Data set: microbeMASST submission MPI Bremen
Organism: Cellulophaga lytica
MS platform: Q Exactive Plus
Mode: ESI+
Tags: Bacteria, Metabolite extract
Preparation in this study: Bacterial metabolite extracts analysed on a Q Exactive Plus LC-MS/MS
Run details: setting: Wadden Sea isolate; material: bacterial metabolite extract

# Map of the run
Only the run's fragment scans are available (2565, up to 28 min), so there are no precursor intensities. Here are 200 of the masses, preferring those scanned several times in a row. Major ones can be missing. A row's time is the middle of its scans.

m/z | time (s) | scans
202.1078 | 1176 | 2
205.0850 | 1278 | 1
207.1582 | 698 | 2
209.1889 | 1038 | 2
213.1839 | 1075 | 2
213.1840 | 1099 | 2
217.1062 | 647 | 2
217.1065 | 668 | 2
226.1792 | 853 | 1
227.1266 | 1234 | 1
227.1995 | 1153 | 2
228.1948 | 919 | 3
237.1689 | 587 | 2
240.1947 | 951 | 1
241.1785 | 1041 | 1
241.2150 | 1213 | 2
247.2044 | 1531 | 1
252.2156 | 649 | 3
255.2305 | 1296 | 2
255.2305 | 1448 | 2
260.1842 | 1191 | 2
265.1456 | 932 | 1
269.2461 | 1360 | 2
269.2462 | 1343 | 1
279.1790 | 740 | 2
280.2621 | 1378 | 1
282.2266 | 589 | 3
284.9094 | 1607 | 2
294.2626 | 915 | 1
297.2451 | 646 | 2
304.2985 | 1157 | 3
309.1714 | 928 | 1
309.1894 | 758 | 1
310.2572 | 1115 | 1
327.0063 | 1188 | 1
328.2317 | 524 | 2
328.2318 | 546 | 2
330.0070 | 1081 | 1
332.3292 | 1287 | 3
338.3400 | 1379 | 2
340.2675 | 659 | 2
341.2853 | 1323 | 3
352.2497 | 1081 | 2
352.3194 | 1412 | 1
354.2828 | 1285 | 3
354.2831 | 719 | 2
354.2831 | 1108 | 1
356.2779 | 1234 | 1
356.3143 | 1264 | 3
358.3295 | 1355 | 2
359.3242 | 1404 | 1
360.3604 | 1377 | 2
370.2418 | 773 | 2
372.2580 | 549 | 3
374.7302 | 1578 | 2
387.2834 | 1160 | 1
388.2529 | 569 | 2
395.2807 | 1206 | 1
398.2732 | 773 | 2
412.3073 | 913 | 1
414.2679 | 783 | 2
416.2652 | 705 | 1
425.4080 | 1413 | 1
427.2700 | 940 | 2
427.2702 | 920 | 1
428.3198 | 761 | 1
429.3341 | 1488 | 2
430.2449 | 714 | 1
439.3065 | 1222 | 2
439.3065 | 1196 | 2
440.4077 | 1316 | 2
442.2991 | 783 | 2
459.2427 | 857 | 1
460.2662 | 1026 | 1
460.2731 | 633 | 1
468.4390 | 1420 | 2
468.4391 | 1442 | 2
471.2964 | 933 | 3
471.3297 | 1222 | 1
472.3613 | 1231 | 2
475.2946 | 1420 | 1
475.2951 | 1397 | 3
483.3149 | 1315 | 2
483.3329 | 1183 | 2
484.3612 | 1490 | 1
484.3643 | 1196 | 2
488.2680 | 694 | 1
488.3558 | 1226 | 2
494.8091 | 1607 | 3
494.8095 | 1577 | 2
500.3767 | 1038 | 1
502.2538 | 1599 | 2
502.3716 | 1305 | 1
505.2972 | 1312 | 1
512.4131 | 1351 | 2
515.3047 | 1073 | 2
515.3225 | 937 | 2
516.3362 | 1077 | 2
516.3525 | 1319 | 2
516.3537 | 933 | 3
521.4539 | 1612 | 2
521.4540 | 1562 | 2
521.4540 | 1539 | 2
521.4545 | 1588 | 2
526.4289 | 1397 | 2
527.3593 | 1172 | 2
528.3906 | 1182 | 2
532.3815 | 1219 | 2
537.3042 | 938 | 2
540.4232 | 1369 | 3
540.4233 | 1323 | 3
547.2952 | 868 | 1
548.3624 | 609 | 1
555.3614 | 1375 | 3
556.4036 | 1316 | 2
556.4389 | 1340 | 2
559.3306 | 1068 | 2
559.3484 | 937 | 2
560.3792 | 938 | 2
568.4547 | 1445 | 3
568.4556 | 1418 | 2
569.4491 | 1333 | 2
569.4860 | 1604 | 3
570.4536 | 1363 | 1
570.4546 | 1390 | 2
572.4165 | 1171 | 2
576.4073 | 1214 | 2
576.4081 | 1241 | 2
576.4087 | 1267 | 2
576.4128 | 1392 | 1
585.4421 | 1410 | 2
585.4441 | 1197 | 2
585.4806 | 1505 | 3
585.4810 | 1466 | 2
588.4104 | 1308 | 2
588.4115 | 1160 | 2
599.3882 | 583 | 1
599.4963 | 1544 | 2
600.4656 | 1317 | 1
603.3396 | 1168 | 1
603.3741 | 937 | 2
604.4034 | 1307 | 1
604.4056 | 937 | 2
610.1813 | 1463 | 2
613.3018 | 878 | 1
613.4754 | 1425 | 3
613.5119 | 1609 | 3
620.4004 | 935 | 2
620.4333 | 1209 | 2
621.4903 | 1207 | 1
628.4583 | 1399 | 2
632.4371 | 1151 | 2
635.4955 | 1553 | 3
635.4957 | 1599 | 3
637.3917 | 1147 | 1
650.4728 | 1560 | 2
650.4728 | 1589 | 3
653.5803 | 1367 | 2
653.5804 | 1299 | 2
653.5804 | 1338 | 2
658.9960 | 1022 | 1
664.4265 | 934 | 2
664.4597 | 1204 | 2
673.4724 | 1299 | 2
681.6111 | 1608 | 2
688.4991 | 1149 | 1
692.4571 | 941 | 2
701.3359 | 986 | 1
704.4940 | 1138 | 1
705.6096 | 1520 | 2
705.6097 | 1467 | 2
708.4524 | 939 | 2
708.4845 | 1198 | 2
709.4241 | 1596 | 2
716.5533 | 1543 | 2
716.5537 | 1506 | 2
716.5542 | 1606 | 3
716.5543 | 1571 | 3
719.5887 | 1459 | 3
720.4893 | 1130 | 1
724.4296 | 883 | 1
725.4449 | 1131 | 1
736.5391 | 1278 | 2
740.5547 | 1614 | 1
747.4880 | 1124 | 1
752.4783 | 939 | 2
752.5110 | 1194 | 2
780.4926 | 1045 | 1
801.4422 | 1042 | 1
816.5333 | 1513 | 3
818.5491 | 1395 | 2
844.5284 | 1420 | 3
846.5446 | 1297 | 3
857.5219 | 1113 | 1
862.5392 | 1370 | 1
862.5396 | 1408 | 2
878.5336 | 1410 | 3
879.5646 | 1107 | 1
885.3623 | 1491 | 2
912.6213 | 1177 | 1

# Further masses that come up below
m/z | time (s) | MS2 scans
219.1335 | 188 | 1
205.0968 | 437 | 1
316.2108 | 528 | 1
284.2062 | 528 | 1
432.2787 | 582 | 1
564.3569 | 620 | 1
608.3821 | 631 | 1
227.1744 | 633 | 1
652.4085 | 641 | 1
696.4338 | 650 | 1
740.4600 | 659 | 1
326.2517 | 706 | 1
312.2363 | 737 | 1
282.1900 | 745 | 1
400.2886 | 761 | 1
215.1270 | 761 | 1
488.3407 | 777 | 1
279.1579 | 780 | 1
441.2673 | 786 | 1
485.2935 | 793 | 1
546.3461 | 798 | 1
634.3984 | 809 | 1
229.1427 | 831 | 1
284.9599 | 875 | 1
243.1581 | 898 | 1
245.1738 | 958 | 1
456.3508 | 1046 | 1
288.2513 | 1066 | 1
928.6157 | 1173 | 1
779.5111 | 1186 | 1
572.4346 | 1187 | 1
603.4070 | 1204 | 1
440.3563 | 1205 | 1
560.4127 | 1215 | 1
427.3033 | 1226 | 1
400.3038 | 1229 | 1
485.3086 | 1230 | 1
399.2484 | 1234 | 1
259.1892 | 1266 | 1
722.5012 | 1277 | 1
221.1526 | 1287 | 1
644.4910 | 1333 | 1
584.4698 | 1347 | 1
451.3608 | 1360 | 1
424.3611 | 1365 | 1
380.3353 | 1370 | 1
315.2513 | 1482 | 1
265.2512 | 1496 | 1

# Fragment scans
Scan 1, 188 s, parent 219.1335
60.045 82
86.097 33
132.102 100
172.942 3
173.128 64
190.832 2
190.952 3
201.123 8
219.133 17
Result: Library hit: Serylleucine; C9H18N2O4; [M+H]+; CC(C)CC(NC(=O)C(N)CO)C(=O)O. Isomers are not excluded. Class: Carboxylic acids and derivatives.
Assigned peaks: m/z 60.045 C2H6NO+; m/z 86.097 C5H12N+; m/z 132.102 C6H14NO2+; m/z 173.128 C8H17N2O2+; m/z 201.123 C9H17N2O3+; m/z 219.133 C9H19N2O4+ (precursor)

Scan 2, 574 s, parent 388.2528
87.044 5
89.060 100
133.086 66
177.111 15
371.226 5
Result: C16H34O9, seen as [M+NH4]+; assigned to Octaethylene glycol, OCCOCCOCCOCCOCCOCCOCCOCCO. Estimated probability 0.91. Class: Organooxygen compounds.
Assigned peaks: m/z 87.044 C4H7O2+; m/z 89.060 C4H9O2+ (piece *CCOCCO); m/z 133.086 C6H13O3+ (piece *CCOCCOCCO); m/z 177.111 C8H17O4+ (piece *CCOCCOCCOCCO)
Candidates for C16H34O9 [M+NH4]+, with the chance of each: Octaethylene glycol, OCCOCCOCCOCCOCCOCCOCCOCCO 91%; none of these 9%

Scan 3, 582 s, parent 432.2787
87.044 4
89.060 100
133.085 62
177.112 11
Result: [M+NH4]+ of C18H38O10, probably Nonaethylene glycol, OCCOCCOCCOCCOCCOCCOCCOCCOCCO. Estimated probability 0.88.
Assigned peaks: m/z 87.044 C4H7O2+; m/z 89.060 C4H9O2+ (piece *CCOCCO); m/z 133.085 C6H13O3+ (piece *CCOCCOCCO); m/z 177.112 C8H17O4+ (piece *CCOCCOCCOCCO)
Candidates for C18H38O10 [M+NH4]+, with the chance of each: Nonaethylene glycol, OCCOCCOCCOCCOCCOCCOCCOCCOCCO 88%; none of these 12%

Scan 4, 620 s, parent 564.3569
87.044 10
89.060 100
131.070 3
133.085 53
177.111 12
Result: Formula C24H50O13, ion [M+NH4]+. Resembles dodecaethylene glycol (OCCOCCOCCOCCOCCOCCOCCOCCOCCOCCOCCOCCO) but not peak for peak; possibly an isomer. Class: Organic oxygen compounds > Organooxygen compounds.
Assigned peaks: m/z 87.044 C4H7O2+; m/z 89.060 C4H9O2+; m/z 131.070 C6H11O3+; m/z 133.085 C6H13O3+; m/z 177.111 C8H17O4+

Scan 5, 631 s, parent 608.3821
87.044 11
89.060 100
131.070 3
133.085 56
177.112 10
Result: C26H54O14, seen as [M+NH4]+; assigned to HO-PEG13-OH, OCCOCCOCCOCCOCCOCCOCCOCCOCCOCCOCCOCCOCCO. Estimated probability 0.97.
Assigned peaks: m/z 87.044 C4H7O2+; m/z 89.060 C4H9O2+ (piece *CCOCCO); m/z 133.085 C6H13O3+ (piece *CCOCCOCCO); m/z 177.112 C8H17O4+ (piece *CCOCCOCCOCCO)
Candidates for C26H54O14 [M+NH4]+, with the chance of each: HO-PEG13-OH, OCCOCCOCCOCCOCCOCCOCCOCCOCCOCCOCCOCCOCCO 97%; none of these 3%

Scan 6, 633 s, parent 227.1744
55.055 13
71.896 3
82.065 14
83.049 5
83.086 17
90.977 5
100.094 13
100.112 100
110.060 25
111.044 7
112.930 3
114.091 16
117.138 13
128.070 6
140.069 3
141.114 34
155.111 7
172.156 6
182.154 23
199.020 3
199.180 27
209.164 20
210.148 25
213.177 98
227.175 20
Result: [M+H]+ of C12H22N2O2; best candidate, uncertain: 1,8-diazacyclotetradecane-2,7-dione, O=C1CCCCC(=O)NCCCCCCN1. Estimated probability 0.56.
Assigned peaks: m/z 55.055 C4H7+; m/z 82.065 C5H8N+; m/z 83.049 C5H7O+; m/z 83.086 C6H11+; m/z 100.112 C6H14N+; m/z 110.060 C6H8NO+; m/z 111.044 C6H7O2+; m/z 114.091 C6H12NO+; m/z 117.138 C6H17N2+; m/z 128.070 C6H10NO2+; m/z 182.154 C11H20NO+; m/z 199.180 C11H23N2O+; m/z 209.164 C12H21N2O+; m/z 210.148 C12H20NO2+; m/z 227.175 C12H23N2O2+ (precursor)
Candidates for C12H22N2O2 [M+H]+, with the chance of each: 1,8-diazacyclotetradecane-2,7-dione, O=C1CCCCC(=O)NCCCCCCN1 56%; none of these 44%

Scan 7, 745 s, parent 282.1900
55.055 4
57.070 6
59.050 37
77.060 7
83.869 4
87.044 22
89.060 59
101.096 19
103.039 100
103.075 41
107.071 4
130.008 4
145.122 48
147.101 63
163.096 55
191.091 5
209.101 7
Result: [M+NH4]+ of C12H24O6; best candidate, uncertain: 2-[2-[2-(2-butoxyethoxy)ethoxy]ethoxy]acetic acid, CCCCOCCOCCOCCOCC(=O)O. Estimated probability 0.50. Class: Carboxylic acids and derivatives.
Assigned peaks: m/z 55.055 C4H7+; m/z 57.070 C4H9+; m/z 59.050 C3H7O+; m/z 77.060 C3H9O2+; m/z 87.044 C4H7O2+; m/z 89.060 C4H9O2+; m/z 101.096 C6H13O+; m/z 103.039 C4H7O3+; m/z 103.075 C5H11O2+; m/z 145.122 C8H17O2+; m/z 147.101 C7H15O3+; m/z 163.096 C7H15O4+; m/z 209.101 C8H17O6+
Candidates for C12H24O6 [M+NH4]+, with the chance of each: 2-[2-[2-(2-butoxyethoxy)ethoxy]ethoxy]acetic acid, CCCCOCCOCCOCCOCC(=O)O 50%; none of these 50%

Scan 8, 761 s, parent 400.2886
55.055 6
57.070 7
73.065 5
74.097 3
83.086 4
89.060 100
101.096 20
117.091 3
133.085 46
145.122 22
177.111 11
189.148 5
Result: [M+NH4]+ of C18H38O8, probably CCCCOCCOCCOCCOCCOCCOCCOCCO. Estimated probability 0.72. Class: Organooxygen compounds.
Assigned peaks: m/z 55.055 C4H7+; m/z 57.070 C4H9+ (piece *CCCC); m/z 73.065 C4H9O+ (piece *OCCCC); m/z 89.060 C4H9O2+ (piece *CCOCCO); m/z 101.096 C6H13O+ (piece *CCOCCCC); m/z 133.085 C6H13O3+ (piece *CCOCCOCCO); m/z 145.122 C8H17O2+ (piece *CCOCCOCCCC); m/z 177.111 C8H17O4+ (piece *CCOCCOCCOCCO); m/z 189.148 C10H21O3+ (piece *CCOCCOCCOCCCC)
Candidates for C18H38O8 [M+NH4]+, with the chance of each: CCCCOCCOCCOCCOCCOCCOCCOCCO 72%; none of these 28%

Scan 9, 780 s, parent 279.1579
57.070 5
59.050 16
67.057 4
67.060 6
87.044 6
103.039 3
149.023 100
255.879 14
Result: Likely Dibutyl phthalate, CCCCOC(=O)c1ccccc1C(=O)OCCCC or a close isomer (C16H22O4, [M+H]+). Estimated probability 0.79. Class: Benzene and substituted derivatives.
Assigned peaks: m/z 57.070 C4H9+; m/z 59.050 C3H7O+; m/z 87.044 C4H7O2+; m/z 149.023 C8H5O3+

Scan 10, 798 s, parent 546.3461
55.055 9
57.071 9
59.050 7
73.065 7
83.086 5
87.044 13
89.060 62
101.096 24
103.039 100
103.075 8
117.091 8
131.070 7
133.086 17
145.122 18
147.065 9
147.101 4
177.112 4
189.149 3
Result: [M+NH4]+ of C24H48O12; best candidate, uncertain: CCCCOCCOCCOCCOCCOCCOCCOCCOCCOCCOCC(=O)O. Estimated probability 0.66.
Assigned peaks: m/z 55.055 C4H7+; m/z 57.071 C4H9+; m/z 59.050 C3H7O+; m/z 73.065 C4H9O+; m/z 83.086 C6H11+; m/z 87.044 C4H7O2+; m/z 89.060 C4H9O2+; m/z 101.096 C6H13O+; m/z 103.039 C4H7O3+; m/z 103.075 C5H11O2+; m/z 117.091 C6H13O2+; m/z 131.070 C6H11O3+; m/z 133.086 C6H13O3+; m/z 145.122 C8H17O2+; m/z 147.065 C6H11O4+; m/z 147.101 C7H15O3+; m/z 177.112 C8H17O4+
Candidates for C24H48O12 [M+NH4]+, with the chance of each: CCCCOCCOCCOCCOCCOCCOCCOCCOCCOCCOCC(=O)O 66%; none of these 34%

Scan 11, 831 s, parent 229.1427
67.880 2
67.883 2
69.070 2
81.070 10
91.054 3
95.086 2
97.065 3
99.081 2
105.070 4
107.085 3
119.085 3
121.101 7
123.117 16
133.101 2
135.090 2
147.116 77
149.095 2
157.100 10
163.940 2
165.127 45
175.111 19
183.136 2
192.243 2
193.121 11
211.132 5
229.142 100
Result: C12H20O4, [M+H]+: FA 12:2;O2 or an isomer (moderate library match). (fatty acid).
Assigned peaks: m/z 69.070 C5H9+; m/z 81.070 C6H9+; m/z 91.054 C7H7+; m/z 95.086 C7H11+; m/z 97.065 C6H9O+; m/z 99.081 C6H11O+; m/z 105.070 C8H9+; m/z 107.085 C8H11+; m/z 119.085 C9H11+; m/z 121.101 C9H13+; m/z 123.117 C9H15+; m/z 133.101 C10H13+; m/z 147.116 C11H15+; m/z 165.127 C11H17O+; m/z 175.111 C12H15O+; m/z 193.121 C12H17O2+; m/z 229.142 C12H21O4+ (precursor)

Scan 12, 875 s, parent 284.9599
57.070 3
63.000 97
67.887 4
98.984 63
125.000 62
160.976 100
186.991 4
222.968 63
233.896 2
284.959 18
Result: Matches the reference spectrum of Tris(2-chloroethyl) phosphate. Formula C6H12Cl3O4P, ion [M+H]+, structure O=P(OCCCl)(OCCCl)OCCCl.

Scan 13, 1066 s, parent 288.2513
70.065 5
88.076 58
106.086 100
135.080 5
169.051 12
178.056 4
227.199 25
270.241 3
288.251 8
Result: C16H33NO3, seen as [M+H]+. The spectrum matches Lauryl diethanolamide, CCCCCCCCCCCC(=O)N(CCO)CCO (MSI level 2). Branching and double-bond position are not determined by this spectrum. Class: Lipids and lipid-like molecules / Fatty Acyls.
Assigned peaks: m/z 70.065 C4H8N+; m/z 88.076 C4H10NO+; m/z 106.086 C4H12NO2+; m/z 227.199 C14H27O2+; m/z 270.241 C16H32NO2+; m/z 288.251 C16H34NO3+ (precursor)

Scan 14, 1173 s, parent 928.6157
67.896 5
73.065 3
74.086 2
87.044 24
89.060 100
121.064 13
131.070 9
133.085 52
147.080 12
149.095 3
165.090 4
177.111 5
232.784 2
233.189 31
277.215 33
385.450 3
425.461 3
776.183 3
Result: [M+NH4]+ of C46H86O17; a weak lead is CC(C)(C)CC(C)(C)c1ccc(OCCOCCOCCOCCOCCOCCOCCOCCOCCOCCOCCOCCOCCOCCOCCOCCO)cc1 or something close to it. Estimated probability 0.50.
Assigned peaks: m/z 87.044 C4H7O2+; m/z 89.060 C4H9O2+; m/z 121.064 C8H9O+; m/z 131.070 C6H11O3+; m/z 133.085 C6H13O3+; m/z 147.080 C10H11O+; m/z 165.090 C10H13O2+; m/z 177.111 C8H17O4+; m/z 233.189 C16H25O+; m/z 277.215 C18H29O2+
Candidates for C46H86O17 [M+NH4]+, with the chance of each: CC(C)(C)CC(C)(C)c1ccc(OCCOCCOCCOCCOCCOCCOCCOCCOCCOCCOCCOCCOCCOCCOCCOCCO)cc1 32%; CCCCCCCCc1ccc(OCCOCCOCCOCCOCCOCCOCCOCCOCCOCCOCCOCCOCCOCCOCCOCCO)cc1 14%; none of these 54%

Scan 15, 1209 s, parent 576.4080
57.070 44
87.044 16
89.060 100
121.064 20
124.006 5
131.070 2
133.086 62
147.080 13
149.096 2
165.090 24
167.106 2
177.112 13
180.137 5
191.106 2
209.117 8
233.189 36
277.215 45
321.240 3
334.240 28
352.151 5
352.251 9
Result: [M+NH4]+ of C30H54O9; best candidate, uncertain: Anapoe-X-114, CC(C)(C)CC(C)(C)c1ccc(OCCOCCOCCOCCOCCOCCOCCOCCO)cc1. Estimated probability 0.52.
Assigned peaks: m/z 57.070 C4H9+; m/z 87.044 C4H7O2+; m/z 89.060 C4H9O2+; m/z 121.064 C8H9O+; m/z 133.086 C6H13O3+; m/z 147.080 C10H11O+; m/z 165.090 C10H13O2+; m/z 177.112 C8H17O4+; m/z 180.137 C11H18NO+; m/z 209.117 C12H17O3+; m/z 233.189 C16H25O+; m/z 277.215 C18H29O2+
Candidates for C30H54O9 [M+NH4]+, with the chance of each: Anapoe-X-114, CC(C)(C)CC(C)(C)c1ccc(OCCOCCOCCOCCOCCOCCOCCOCCO)cc1 52%; CCCCCCCCc1ccc(OCCOCCOCCOCCOCCOCCOCCOCCO)cc1 11%; none of these 37%

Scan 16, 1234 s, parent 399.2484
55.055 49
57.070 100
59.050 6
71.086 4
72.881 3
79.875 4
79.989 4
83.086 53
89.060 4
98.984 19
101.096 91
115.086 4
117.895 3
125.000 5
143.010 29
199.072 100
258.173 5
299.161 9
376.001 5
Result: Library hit: Tri(butoxyethyl)phosphate; C18H39O7P; [M+H]+; CCCCOCCOP(=O)(OCCOCCCC)OCCOCCCC.
Assigned peaks: m/z 55.055 C4H7+; m/z 57.070 C4H9+; m/z 59.050 C3H7O+; m/z 83.086 C6H11+; m/z 89.060 C4H9O2+; m/z 98.984 H4O4P+; m/z 101.096 C6H13O+; m/z 125.000 C2H6O4P+; m/z 143.010 C2H8O5P+; m/z 199.072 C6H16O5P+; m/z 299.161 C12H28O6P+

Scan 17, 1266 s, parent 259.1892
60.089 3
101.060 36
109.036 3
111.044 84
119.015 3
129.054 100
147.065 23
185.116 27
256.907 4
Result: Level 2: dibutyladipate | C14H26O4 | [M+H]+ | CCCCOC(=O)CCCCC(=O)OCCCC. Belongs to Lipids and lipid-like molecules > Fatty Acyls.
Assigned peaks: m/z 101.060 C5H9O2+ (piece *C(=O)OCCCC); m/z 111.044 C6H7O2+; m/z 129.054 C6H9O3+; m/z 147.065 C6H11O4+; m/z 185.116 C10H17O3+ (piece *C(=O)CCCCC(=O)OCCCC)

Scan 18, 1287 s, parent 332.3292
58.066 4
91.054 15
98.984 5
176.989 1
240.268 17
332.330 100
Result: Benzyl-dimethyl-tetradecylammonium, CCCCCCCCCCCCCC[N+](C)(C)Cc1ccccc1 or a close isomer (C23H42N, [M]+). Estimated probability 0.97. Class: Benzene and substituted derivatives.
Assigned peaks: m/z 58.066 C3H8N+; m/z 91.054 C7H7+; m/z 240.268 C16H34N+; m/z 332.330 C23H42N+ (precursor)

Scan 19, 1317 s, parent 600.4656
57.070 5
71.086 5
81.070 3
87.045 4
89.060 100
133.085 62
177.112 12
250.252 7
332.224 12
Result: Likely Polidocanol, CCCCCCCCCCCCOCCOCCOCCOCCOCCOCCOCCOCCOCCO or a close isomer (C30H62O10, [M+NH4]+). Estimated probability 0.87. Class: Organooxygen compounds.
Assigned peaks: m/z 57.070 C4H9+; m/z 71.086 C5H11+; m/z 87.045 C4H7O2+; m/z 89.060 C4H9O2+; m/z 133.085 C6H13O3+; m/z 177.112 C8H17O4+

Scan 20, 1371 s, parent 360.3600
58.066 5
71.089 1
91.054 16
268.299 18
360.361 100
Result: Cetalkonium, CCCCCCCCCCCCCCCC[N+](C)(C)Cc1ccccc1 or a close isomer (C25H46N, [M]+). Estimated probability 0.97. Class: Benzene and substituted derivatives.
Assigned peaks: m/z 58.066 C3H8N+; m/z 91.054 C7H7+; m/z 268.299 C18H38N+; m/z 360.361 C25H46N+ (precursor)

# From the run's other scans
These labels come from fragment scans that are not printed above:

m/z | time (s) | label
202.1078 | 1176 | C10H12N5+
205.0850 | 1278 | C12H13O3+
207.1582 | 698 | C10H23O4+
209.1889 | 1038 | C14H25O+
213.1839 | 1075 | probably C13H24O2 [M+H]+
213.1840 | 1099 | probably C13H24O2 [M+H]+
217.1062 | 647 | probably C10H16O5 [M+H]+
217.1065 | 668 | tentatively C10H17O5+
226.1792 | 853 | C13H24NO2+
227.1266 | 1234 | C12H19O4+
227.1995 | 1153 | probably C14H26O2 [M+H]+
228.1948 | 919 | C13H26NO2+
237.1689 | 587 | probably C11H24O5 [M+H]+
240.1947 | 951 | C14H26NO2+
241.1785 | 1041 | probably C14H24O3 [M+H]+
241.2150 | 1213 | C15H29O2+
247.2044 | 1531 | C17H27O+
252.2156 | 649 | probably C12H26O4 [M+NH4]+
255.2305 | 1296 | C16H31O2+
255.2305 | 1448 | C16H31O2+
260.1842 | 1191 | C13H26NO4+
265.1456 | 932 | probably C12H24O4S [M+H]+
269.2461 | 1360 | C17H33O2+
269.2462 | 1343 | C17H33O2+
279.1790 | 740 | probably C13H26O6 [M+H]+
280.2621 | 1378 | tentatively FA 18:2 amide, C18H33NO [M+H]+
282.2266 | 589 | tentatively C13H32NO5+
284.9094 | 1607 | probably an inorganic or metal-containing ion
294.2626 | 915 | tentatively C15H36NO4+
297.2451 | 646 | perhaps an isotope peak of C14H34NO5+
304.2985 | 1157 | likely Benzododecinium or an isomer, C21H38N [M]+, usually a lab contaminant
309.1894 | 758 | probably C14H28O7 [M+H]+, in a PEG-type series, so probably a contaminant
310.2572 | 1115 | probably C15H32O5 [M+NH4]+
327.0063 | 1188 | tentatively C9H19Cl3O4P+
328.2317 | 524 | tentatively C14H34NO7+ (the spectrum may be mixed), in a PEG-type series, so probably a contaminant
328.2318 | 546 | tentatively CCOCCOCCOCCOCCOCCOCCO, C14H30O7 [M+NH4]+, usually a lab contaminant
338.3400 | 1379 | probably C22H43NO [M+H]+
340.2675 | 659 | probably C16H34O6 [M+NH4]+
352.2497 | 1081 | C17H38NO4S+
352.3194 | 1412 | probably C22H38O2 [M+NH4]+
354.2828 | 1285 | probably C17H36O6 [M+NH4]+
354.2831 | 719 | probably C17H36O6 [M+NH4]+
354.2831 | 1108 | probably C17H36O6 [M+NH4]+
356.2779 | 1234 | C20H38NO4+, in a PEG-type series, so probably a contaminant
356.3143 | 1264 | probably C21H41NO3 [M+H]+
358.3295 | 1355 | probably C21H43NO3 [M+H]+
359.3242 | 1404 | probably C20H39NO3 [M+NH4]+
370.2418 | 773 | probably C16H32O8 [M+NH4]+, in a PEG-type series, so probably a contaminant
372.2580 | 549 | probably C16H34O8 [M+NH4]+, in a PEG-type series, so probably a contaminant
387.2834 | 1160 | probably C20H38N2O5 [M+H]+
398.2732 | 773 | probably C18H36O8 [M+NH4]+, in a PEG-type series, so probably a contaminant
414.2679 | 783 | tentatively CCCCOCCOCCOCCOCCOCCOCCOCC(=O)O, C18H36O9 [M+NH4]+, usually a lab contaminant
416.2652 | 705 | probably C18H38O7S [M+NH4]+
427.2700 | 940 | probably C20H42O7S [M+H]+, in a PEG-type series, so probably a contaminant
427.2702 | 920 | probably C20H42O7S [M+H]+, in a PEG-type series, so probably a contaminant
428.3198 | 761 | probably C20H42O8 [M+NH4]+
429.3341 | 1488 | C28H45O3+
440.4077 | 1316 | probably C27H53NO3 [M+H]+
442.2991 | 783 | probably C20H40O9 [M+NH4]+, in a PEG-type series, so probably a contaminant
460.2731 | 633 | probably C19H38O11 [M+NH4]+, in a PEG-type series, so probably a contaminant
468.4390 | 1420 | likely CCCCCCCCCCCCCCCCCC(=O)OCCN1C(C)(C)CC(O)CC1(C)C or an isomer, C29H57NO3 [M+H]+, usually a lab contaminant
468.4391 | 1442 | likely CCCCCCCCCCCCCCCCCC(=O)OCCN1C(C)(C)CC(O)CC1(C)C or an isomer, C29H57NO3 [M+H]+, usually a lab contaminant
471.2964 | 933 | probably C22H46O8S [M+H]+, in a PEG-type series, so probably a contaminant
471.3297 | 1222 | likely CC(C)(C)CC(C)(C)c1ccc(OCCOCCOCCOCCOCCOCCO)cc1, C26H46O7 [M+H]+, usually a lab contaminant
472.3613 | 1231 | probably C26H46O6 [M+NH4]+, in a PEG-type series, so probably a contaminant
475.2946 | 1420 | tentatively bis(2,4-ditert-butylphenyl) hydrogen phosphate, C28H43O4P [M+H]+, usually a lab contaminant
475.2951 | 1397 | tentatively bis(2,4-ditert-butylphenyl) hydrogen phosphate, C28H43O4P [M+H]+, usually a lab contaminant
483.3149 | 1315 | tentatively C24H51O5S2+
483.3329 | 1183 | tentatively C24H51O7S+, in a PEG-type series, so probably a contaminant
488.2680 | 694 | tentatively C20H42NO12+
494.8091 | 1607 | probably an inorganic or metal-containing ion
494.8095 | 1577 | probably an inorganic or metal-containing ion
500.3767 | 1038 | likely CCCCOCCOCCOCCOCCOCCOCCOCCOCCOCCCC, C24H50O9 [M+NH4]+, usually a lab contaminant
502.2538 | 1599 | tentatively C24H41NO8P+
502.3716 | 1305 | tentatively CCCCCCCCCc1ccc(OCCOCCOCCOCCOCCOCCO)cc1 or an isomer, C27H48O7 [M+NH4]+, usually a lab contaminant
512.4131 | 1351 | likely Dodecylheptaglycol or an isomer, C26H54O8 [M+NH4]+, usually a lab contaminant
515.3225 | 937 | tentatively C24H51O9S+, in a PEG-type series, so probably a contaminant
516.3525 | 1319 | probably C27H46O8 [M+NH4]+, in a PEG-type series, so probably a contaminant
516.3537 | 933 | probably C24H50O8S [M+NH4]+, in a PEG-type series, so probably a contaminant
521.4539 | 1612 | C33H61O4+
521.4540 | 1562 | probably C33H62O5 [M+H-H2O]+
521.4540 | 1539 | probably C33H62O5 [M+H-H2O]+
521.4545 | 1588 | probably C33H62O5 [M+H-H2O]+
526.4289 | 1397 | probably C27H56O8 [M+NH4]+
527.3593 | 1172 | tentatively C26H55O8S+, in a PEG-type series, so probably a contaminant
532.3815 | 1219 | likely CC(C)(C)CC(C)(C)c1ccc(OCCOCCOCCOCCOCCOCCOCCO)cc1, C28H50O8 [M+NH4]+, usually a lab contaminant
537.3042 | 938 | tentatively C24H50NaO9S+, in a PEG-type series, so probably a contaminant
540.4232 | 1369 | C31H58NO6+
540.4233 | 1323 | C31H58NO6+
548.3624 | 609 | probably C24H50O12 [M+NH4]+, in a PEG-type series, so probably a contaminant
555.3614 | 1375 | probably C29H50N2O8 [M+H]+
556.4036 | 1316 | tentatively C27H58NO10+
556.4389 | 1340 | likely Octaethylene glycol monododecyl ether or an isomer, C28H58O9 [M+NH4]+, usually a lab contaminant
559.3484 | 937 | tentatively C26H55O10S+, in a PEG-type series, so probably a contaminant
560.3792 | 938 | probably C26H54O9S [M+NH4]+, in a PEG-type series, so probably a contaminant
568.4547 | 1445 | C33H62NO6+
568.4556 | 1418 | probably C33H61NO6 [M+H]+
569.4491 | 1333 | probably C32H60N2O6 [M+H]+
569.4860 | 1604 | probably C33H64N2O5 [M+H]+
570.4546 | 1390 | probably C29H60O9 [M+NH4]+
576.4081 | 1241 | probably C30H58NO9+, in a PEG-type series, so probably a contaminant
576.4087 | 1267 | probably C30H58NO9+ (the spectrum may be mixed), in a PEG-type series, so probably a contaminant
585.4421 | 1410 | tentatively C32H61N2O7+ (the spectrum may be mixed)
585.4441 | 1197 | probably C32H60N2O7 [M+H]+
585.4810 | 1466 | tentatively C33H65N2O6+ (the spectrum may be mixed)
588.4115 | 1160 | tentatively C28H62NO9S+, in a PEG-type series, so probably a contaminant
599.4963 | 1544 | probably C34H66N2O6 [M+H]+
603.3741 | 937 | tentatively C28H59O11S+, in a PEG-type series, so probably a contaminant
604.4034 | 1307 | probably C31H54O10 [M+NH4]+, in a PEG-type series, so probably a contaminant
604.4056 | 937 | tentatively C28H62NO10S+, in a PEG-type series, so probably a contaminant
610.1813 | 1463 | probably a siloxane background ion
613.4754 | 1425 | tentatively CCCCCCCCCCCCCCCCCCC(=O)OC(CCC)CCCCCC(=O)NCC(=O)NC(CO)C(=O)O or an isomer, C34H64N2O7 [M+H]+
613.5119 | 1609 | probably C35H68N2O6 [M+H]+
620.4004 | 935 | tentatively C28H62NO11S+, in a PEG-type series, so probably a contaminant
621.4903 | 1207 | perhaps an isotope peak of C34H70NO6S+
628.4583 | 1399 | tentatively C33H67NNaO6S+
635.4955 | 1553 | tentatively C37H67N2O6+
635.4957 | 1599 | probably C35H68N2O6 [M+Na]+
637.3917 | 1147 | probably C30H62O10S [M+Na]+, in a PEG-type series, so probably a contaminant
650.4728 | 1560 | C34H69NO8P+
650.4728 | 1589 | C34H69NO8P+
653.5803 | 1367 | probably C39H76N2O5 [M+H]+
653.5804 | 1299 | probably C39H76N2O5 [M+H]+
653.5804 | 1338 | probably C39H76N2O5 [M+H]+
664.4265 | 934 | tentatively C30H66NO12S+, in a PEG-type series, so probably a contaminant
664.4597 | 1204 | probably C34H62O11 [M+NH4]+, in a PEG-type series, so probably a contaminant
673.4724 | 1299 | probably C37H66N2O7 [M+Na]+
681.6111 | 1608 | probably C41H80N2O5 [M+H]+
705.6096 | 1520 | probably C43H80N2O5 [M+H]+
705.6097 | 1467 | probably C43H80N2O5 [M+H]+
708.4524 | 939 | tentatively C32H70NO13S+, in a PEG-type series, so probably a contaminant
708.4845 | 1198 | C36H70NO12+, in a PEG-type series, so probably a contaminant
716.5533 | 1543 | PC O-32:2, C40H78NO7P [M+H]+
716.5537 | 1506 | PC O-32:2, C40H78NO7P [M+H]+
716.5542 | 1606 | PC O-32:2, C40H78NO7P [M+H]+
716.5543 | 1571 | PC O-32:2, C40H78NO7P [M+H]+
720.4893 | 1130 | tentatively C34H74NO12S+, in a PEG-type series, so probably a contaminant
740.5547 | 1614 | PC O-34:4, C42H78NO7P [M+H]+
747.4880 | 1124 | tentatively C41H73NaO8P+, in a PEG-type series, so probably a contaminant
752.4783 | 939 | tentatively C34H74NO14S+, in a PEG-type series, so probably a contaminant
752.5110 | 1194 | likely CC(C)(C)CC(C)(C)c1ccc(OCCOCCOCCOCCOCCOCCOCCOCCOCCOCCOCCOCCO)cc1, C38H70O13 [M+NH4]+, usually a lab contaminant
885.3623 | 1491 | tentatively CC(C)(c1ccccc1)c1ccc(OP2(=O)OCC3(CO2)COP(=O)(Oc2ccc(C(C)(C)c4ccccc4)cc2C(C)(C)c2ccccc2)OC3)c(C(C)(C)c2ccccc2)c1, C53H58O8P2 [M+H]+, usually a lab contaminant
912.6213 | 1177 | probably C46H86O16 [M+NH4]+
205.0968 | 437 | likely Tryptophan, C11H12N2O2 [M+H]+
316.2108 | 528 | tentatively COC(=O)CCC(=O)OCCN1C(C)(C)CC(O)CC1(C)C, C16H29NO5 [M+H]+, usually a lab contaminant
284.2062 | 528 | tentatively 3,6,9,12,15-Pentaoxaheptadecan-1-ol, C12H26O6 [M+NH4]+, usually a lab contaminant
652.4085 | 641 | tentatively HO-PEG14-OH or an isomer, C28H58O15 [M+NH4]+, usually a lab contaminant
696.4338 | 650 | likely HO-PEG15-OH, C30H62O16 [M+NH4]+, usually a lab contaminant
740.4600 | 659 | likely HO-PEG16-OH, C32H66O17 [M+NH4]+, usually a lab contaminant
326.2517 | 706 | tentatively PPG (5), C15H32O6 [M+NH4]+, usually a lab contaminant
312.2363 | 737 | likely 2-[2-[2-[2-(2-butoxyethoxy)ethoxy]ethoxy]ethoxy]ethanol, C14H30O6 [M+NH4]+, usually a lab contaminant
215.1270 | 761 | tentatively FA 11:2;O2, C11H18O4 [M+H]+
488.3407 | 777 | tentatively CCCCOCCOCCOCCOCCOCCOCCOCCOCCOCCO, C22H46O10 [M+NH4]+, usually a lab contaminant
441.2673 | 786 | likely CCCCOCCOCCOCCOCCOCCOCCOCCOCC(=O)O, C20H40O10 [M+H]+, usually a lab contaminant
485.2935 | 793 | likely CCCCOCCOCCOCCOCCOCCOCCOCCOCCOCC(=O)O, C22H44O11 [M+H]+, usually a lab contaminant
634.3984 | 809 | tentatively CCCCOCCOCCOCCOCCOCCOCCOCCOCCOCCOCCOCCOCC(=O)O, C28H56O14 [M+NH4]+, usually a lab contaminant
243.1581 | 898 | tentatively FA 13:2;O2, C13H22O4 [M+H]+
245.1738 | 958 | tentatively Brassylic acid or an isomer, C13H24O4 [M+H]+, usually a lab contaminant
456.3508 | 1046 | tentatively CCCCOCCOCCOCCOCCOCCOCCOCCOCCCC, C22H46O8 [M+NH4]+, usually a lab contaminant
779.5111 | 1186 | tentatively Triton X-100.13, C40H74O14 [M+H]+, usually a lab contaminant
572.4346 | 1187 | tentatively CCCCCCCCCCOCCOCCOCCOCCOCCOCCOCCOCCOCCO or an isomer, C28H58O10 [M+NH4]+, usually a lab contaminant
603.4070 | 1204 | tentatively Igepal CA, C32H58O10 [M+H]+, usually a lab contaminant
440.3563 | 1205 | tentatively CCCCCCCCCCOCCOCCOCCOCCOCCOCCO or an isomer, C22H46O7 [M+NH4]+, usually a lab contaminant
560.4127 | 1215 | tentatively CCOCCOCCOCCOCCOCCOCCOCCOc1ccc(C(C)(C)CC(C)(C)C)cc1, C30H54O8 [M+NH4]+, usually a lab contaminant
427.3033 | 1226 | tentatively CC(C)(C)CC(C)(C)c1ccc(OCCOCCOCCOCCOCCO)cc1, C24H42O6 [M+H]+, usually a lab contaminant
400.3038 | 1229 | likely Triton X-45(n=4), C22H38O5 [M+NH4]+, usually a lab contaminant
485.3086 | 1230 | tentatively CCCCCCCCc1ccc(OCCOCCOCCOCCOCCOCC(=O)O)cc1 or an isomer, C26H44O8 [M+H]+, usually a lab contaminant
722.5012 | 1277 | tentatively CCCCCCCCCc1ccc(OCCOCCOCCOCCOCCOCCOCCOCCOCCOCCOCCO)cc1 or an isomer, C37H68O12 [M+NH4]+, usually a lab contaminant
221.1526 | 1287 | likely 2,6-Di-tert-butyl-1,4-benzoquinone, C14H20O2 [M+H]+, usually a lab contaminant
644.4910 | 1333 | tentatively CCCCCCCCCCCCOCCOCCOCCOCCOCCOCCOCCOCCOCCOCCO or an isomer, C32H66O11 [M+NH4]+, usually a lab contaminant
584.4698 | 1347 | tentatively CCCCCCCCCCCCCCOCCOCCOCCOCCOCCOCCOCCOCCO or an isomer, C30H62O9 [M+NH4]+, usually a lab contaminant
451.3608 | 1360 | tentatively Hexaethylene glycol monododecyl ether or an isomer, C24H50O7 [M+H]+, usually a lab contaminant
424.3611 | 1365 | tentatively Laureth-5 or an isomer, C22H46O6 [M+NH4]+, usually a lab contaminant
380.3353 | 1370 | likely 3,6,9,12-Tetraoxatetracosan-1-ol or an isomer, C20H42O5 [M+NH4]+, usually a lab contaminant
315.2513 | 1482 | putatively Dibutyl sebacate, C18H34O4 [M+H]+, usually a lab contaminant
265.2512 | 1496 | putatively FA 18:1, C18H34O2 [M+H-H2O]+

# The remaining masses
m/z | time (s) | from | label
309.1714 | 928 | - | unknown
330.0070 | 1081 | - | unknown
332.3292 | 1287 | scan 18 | Benzyl-dimethyl-tetradecylammonium or an isomer, C23H42N [M]+, usually a lab contaminant
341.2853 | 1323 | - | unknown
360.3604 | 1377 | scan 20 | Cetalkonium or an isomer, C25H46N [M]+, usually a lab contaminant
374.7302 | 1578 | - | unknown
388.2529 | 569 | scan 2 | Octaethylene glycol, C16H34O9 [M+NH4]+, usually a lab contaminant
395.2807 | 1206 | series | probably an ethoxylated polymer, in a series 44.026 Da apart in neutral mass
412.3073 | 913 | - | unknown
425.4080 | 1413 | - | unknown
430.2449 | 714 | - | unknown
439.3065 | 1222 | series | probably an ethoxylated polymer, in a series 44.026 Da apart in neutral mass
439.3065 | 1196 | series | probably an ethoxylated polymer, in a series 44.026 Da apart in neutral mass
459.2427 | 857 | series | probably an ethoxylated polymer, in a series 44.026 Da apart in neutral mass
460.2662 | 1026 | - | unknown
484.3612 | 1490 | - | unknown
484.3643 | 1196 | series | probably an ethoxylated polymer, in a series 44.026 Da apart in neutral mass
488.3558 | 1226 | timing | probably [M+NH4]+ of the molecule that gives 471.3297 (C26H46O7), usually a lab contaminant
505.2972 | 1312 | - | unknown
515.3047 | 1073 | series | probably an ethoxylated polymer, in a series 44.026 Da apart in neutral mass
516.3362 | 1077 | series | probably an ethoxylated polymer, in a series 44.026 Da apart in neutral mass
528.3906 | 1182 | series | probably an ethoxylated polymer, in a series 44.026 Da apart in neutral mass
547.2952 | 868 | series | probably an ethoxylated polymer, in a series 44.026 Da apart in neutral mass
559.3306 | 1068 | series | probably an ethoxylated polymer, in a series 44.026 Da apart in neutral mass
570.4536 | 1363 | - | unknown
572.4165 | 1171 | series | probably an ethoxylated polymer, in a series 44.026 Da apart in neutral mass
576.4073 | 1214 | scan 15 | tentatively Anapoe-X-114, C30H54O9 [M+NH4]+, usually a lab contaminant
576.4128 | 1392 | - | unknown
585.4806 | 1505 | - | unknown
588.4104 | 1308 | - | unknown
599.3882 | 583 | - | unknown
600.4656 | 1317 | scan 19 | likely Polidocanol or an isomer, C30H62O10 [M+NH4]+, usually a lab contaminant
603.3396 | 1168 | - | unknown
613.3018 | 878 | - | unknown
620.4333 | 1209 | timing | probably [M+NH4]+ of the molecule that gives 603.4070 (tentatively Igepal CA), usually a lab contaminant
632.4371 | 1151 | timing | probably [M+NH4]+ of the molecule that gives 637.3917 (C30H62O10S), in a PEG-type series, so probably a contaminant
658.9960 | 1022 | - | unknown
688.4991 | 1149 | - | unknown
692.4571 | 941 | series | probably an ethoxylated polymer, in a series 44.026 Da apart in neutral mass
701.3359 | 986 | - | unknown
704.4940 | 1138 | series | probably an ethoxylated polymer, in a series 44.026 Da apart in neutral mass
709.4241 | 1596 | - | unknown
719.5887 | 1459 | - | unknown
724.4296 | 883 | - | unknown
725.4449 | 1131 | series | probably an ethoxylated polymer, in a series 44.026 Da apart in neutral mass
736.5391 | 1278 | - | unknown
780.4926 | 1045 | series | probably an ethoxylated polymer, in a series 44.026 Da apart in neutral mass
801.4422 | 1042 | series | probably an ethoxylated polymer, in a series 44.026 Da apart in neutral mass
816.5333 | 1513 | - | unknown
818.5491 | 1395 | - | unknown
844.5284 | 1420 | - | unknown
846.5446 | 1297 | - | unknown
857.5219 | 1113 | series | probably an ethoxylated polymer, in a series 44.026 Da apart in neutral mass
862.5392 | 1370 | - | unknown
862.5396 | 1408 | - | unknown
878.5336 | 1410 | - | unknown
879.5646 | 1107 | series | probably an ethoxylated polymer, in a series 44.026 Da apart in neutral mass
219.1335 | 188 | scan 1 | putatively Serylleucine or an isomer, C9H18N2O4 [M+H]+
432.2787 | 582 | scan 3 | likely Nonaethylene glycol, C18H38O10 [M+NH4]+, usually a lab contaminant
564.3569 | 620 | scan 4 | tentatively dodecaethylene glycol or an isomer, C24H50O13 [M+NH4]+, usually a lab contaminant
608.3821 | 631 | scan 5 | HO-PEG13-OH, C26H54O14 [M+NH4]+, usually a lab contaminant
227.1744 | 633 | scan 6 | tentatively 1,8-diazacyclotetradecane-2,7-dione, C12H22N2O2 [M+H]+, usually a lab contaminant
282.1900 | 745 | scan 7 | tentatively 2-[2-[2-(2-butoxyethoxy)ethoxy]ethoxy]acetic acid, C12H24O6 [M+NH4]+, usually a lab contaminant
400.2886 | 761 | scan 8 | likely CCCCOCCOCCOCCOCCOCCOCCOCCO, C18H38O8 [M+NH4]+, usually a lab contaminant
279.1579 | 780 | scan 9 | likely Dibutyl phthalate or an isomer, C16H22O4 [M+H]+, usually a lab contaminant
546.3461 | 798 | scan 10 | tentatively CCCCOCCOCCOCCOCCOCCOCCOCCOCCOCCOCC(=O)O, C24H48O12 [M+NH4]+, usually a lab contaminant
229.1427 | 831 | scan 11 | tentatively FA 12:2;O2 or an isomer, C12H20O4 [M+H]+
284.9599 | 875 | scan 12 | putatively Tris(2-chloroethyl) phosphate, C6H12Cl3O4P [M+H]+, usually a lab contaminant
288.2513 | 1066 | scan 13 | putatively Lauryl diethanolamide or an isomer, C16H33NO3 [M+H]+, usually a lab contaminant
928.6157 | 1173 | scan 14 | tentatively CC(C)(C)CC(C)(C)c1ccc(OCCOCCOCCOCCOCCOCCOCCOCCOCCOCCOCCOCCOCCOCCOCCOCCO)cc1 or an isomer, C46H86O17 [M+NH4]+, usually a lab contaminant
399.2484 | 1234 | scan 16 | putatively Tri(butoxyethyl)phosphate, C18H39O7P [M+H]+, usually a lab contaminant
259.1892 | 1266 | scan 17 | putatively dibutyladipate, C14H26O4 [M+H]+, usually a lab contaminant

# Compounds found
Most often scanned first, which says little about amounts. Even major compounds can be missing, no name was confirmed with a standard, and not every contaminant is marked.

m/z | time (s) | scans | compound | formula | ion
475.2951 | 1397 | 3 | tentatively bis(2,4-ditert-butylphenyl) hydrogen phosphate, usually a lab contaminant | C28H43O4P | [M+H]+
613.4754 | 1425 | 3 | tentatively CCCCCCCCCCCCCCCCCCC(=O)OC(CCC)CCCCCC(=O)NCC(=O)NC(CO)C(=O)O or an isomer | C34H64N2O7 | [M+H]+
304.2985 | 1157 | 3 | likely Benzododecinium or an isomer, usually a lab contaminant | C21H38N | [M]+
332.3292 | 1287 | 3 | Benzyl-dimethyl-tetradecylammonium or an isomer, usually a lab contaminant | C23H42N | [M]+
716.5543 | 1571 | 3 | PC O-32:2 | C40H78NO7P | [M+H]+
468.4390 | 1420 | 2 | likely CCCCCCCCCCCCCCCCCC(=O)OCCN1C(C)(C)CC(O)CC1(C)C or an isomer, usually a lab contaminant | C29H57NO3 | [M+H]+
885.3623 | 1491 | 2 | tentatively CC(C)(c1ccccc1)c1ccc(OP2(=O)OCC3(CO2)COP(=O)(Oc2ccc(C(C)(C)c4ccccc4)cc2C(C)(C)c2ccccc2)OC3)c(C(C)(C)c2ccccc2)c1, usually a lab contaminant | C53H58O8P2 | [M+H]+
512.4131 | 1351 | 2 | likely Dodecylheptaglycol or an isomer, usually a lab contaminant | C26H54O8 | [M+NH4]+
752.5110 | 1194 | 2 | likely CC(C)(C)CC(C)(C)c1ccc(OCCOCCOCCOCCOCCOCCOCCOCCOCCOCCOCCOCCO)cc1, usually a lab contaminant | C38H70O13 | [M+NH4]+
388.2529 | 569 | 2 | Octaethylene glycol, usually a lab contaminant | C16H34O9 | [M+NH4]+
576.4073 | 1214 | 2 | tentatively Anapoe-X-114, usually a lab contaminant | C30H54O9 | [M+NH4]+
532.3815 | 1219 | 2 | likely CC(C)(C)CC(C)(C)c1ccc(OCCOCCOCCOCCOCCOCCOCCO)cc1, usually a lab contaminant | C28H50O8 | [M+NH4]+
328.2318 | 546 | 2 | tentatively CCOCCOCCOCCOCCOCCOCCO, usually a lab contaminant | C14H30O7 | [M+NH4]+
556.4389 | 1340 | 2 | likely Octaethylene glycol monododecyl ether or an isomer, usually a lab contaminant | C28H58O9 | [M+NH4]+
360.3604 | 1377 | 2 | Cetalkonium or an isomer, usually a lab contaminant | C25H46N | [M]+
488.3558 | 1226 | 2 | likely CC(C)(C)CC(C)(C)c1ccc(OCCOCCOCCOCCOCCOCCO)cc1, usually a lab contaminant | C26H46O7 | probably [M+NH4]+
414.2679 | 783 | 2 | tentatively CCCCOCCOCCOCCOCCOCCOCCOCC(=O)O, usually a lab contaminant | C18H36O9 | [M+NH4]+
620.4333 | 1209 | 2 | tentatively Igepal CA, usually a lab contaminant | C32H58O10 | probably [M+NH4]+
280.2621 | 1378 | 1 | tentatively FA 18:2 amide | C18H33NO | [M+H]+
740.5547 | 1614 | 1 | PC O-34:4 | C42H78NO7P | [M+H]+
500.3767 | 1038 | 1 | likely CCCCOCCOCCOCCOCCOCCOCCOCCOCCOCCCC, usually a lab contaminant | C24H50O9 | [M+NH4]+
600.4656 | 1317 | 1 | likely Polidocanol or an isomer, usually a lab contaminant | C30H62O10 | [M+NH4]+
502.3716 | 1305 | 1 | tentatively CCCCCCCCCc1ccc(OCCOCCOCCOCCOCCOCCO)cc1 or an isomer, usually a lab contaminant | C27H48O7 | [M+NH4]+
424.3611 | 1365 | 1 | tentatively Laureth-5 or an isomer, usually a lab contaminant | C22H46O6 | [M+NH4]+
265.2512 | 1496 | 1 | putatively FA 18:1 | C18H34O2 | [M+H-H2O]+
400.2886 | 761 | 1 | likely CCCCOCCOCCOCCOCCOCCOCCOCCO, usually a lab contaminant | C18H38O8 | [M+NH4]+
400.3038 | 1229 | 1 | likely Triton X-45(n=4), usually a lab contaminant | C22H38O5 | [M+NH4]+
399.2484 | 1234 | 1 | putatively Tri(butoxyethyl)phosphate, usually a lab contaminant | C18H39O7P | [M+H]+
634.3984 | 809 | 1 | tentatively CCCCOCCOCCOCCOCCOCCOCCOCCOCCOCCOCCOCCOCC(=O)O, usually a lab contaminant | C28H56O14 | [M+NH4]+
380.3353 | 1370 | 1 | likely 3,6,9,12-Tetraoxatetracosan-1-ol or an isomer, usually a lab contaminant | C20H42O5 | [M+NH4]+
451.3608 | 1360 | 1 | tentatively Hexaethylene glycol monododecyl ether or an isomer, usually a lab contaminant | C24H50O7 | [M+H]+
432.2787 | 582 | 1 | likely Nonaethylene glycol, usually a lab contaminant | C18H38O10 | [M+NH4]+
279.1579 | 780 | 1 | likely Dibutyl phthalate or an isomer, usually a lab contaminant | C16H22O4 | [M+H]+
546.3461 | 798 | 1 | tentatively CCCCOCCOCCOCCOCCOCCOCCOCCOCCOCCOCC(=O)O, usually a lab contaminant | C24H48O12 | [M+NH4]+
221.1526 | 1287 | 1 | likely 2,6-Di-tert-butyl-1,4-benzoquinone, usually a lab contaminant | C14H20O2 | [M+H]+
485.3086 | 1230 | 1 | tentatively CCCCCCCCc1ccc(OCCOCCOCCOCCOCCOCC(=O)O)cc1 or an isomer, usually a lab contaminant | C26H44O8 | [M+H]+
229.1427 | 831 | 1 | tentatively FA 12:2;O2 or an isomer | C12H20O4 | [M+H]+
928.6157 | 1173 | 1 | tentatively CC(C)(C)CC(C)(C)c1ccc(OCCOCCOCCOCCOCCOCCOCCOCCOCCOCCOCCOCCOCCOCCOCCOCCO)cc1 or an isomer, usually a lab contaminant | C46H86O17 | [M+NH4]+
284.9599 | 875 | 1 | putatively Tris(2-chloroethyl) phosphate, usually a lab contaminant | C6H12Cl3O4P | [M+H]+
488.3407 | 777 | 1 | tentatively CCCCOCCOCCOCCOCCOCCOCCOCCOCCOCCO, usually a lab contaminant | C22H46O10 | [M+NH4]+
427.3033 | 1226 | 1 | tentatively CC(C)(C)CC(C)(C)c1ccc(OCCOCCOCCOCCOCCO)cc1, usually a lab contaminant | C24H42O6 | [M+H]+
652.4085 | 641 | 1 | tentatively HO-PEG14-OH or an isomer, usually a lab contaminant | C28H58O15 | [M+NH4]+
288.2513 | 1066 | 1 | putatively Lauryl diethanolamide or an isomer, usually a lab contaminant | C16H33NO3 | [M+H]+
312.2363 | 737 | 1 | likely 2-[2-[2-[2-(2-butoxyethoxy)ethoxy]ethoxy]ethoxy]ethanol, usually a lab contaminant | C14H30O6 | [M+NH4]+
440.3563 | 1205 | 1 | tentatively CCCCCCCCCCOCCOCCOCCOCCOCCOCCO or an isomer, usually a lab contaminant | C22H46O7 | [M+NH4]+
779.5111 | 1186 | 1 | tentatively Triton X-100.13, usually a lab contaminant | C40H74O14 | [M+H]+
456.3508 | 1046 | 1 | tentatively CCCCOCCOCCOCCOCCOCCOCCOCCOCCCC, usually a lab contaminant | C22H46O8 | [M+NH4]+
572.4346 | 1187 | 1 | tentatively CCCCCCCCCCOCCOCCOCCOCCOCCOCCOCCOCCOCCO or an isomer, usually a lab contaminant | C28H58O10 | [M+NH4]+
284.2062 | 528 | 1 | tentatively 3,6,9,12,15-Pentaoxaheptadecan-1-ol, usually a lab contaminant | C12H26O6 | [M+NH4]+
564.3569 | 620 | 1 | tentatively dodecaethylene glycol or an isomer, usually a lab contaminant | C24H50O13 | [M+NH4]+
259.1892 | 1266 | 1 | putatively dibutyladipate, usually a lab contaminant | C14H26O4 | [M+H]+
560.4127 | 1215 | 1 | tentatively CCOCCOCCOCCOCCOCCOCCOCCOc1ccc(C(C)(C)CC(C)(C)C)cc1, usually a lab contaminant | C30H54O8 | [M+NH4]+
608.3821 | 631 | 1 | HO-PEG13-OH, usually a lab contaminant | C26H54O14 | [M+NH4]+
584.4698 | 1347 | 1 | tentatively CCCCCCCCCCCCCCOCCOCCOCCOCCOCCOCCOCCOCCO or an isomer, usually a lab contaminant | C30H62O9 | [M+NH4]+
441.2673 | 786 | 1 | likely CCCCOCCOCCOCCOCCOCCOCCOCCOCC(=O)O, usually a lab contaminant | C20H40O10 | [M+H]+
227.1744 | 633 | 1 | tentatively 1,8-diazacyclotetradecane-2,7-dione, usually a lab contaminant | C12H22N2O2 | [M+H]+
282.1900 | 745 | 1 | tentatively 2-[2-[2-(2-butoxyethoxy)ethoxy]ethoxy]acetic acid, usually a lab contaminant | C12H24O6 | [M+NH4]+
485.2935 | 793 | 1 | likely CCCCOCCOCCOCCOCCOCCOCCOCCOCCOCC(=O)O, usually a lab contaminant | C22H44O11 | [M+H]+
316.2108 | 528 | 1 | tentatively COC(=O)CCC(=O)OCCN1C(C)(C)CC(O)CC1(C)C, usually a lab contaminant | C16H29NO5 | [M+H]+
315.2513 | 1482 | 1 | putatively Dibutyl sebacate, usually a lab contaminant | C18H34O4 | [M+H]+
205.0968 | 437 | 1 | likely Tryptophan | C11H12N2O2 | [M+H]+
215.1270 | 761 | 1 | tentatively FA 11:2;O2 | C11H18O4 | [M+H]+
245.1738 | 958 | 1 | tentatively Brassylic acid or an isomer, usually a lab contaminant | C13H24O4 | [M+H]+
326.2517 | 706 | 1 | tentatively PPG (5), usually a lab contaminant | C15H32O6 | [M+NH4]+
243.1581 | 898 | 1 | tentatively FA 13:2;O2 | C13H22O4 | [M+H]+
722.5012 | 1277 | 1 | tentatively CCCCCCCCCc1ccc(OCCOCCOCCOCCOCCOCCOCCOCCOCCOCCOCCO)cc1 or an isomer, usually a lab contaminant | C37H68O12 | [M+NH4]+
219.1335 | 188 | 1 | putatively Serylleucine or an isomer | C9H18N2O4 | [M+H]+
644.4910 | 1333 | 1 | tentatively CCCCCCCCCCCCOCCOCCOCCOCCOCCOCCOCCOCCOCCOCCO or an isomer, usually a lab contaminant | C32H66O11 | [M+NH4]+
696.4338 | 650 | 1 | likely HO-PEG15-OH, usually a lab contaminant | C30H62O16 | [M+NH4]+
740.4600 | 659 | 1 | likely HO-PEG16-OH, usually a lab contaminant | C32H66O17 | [M+NH4]+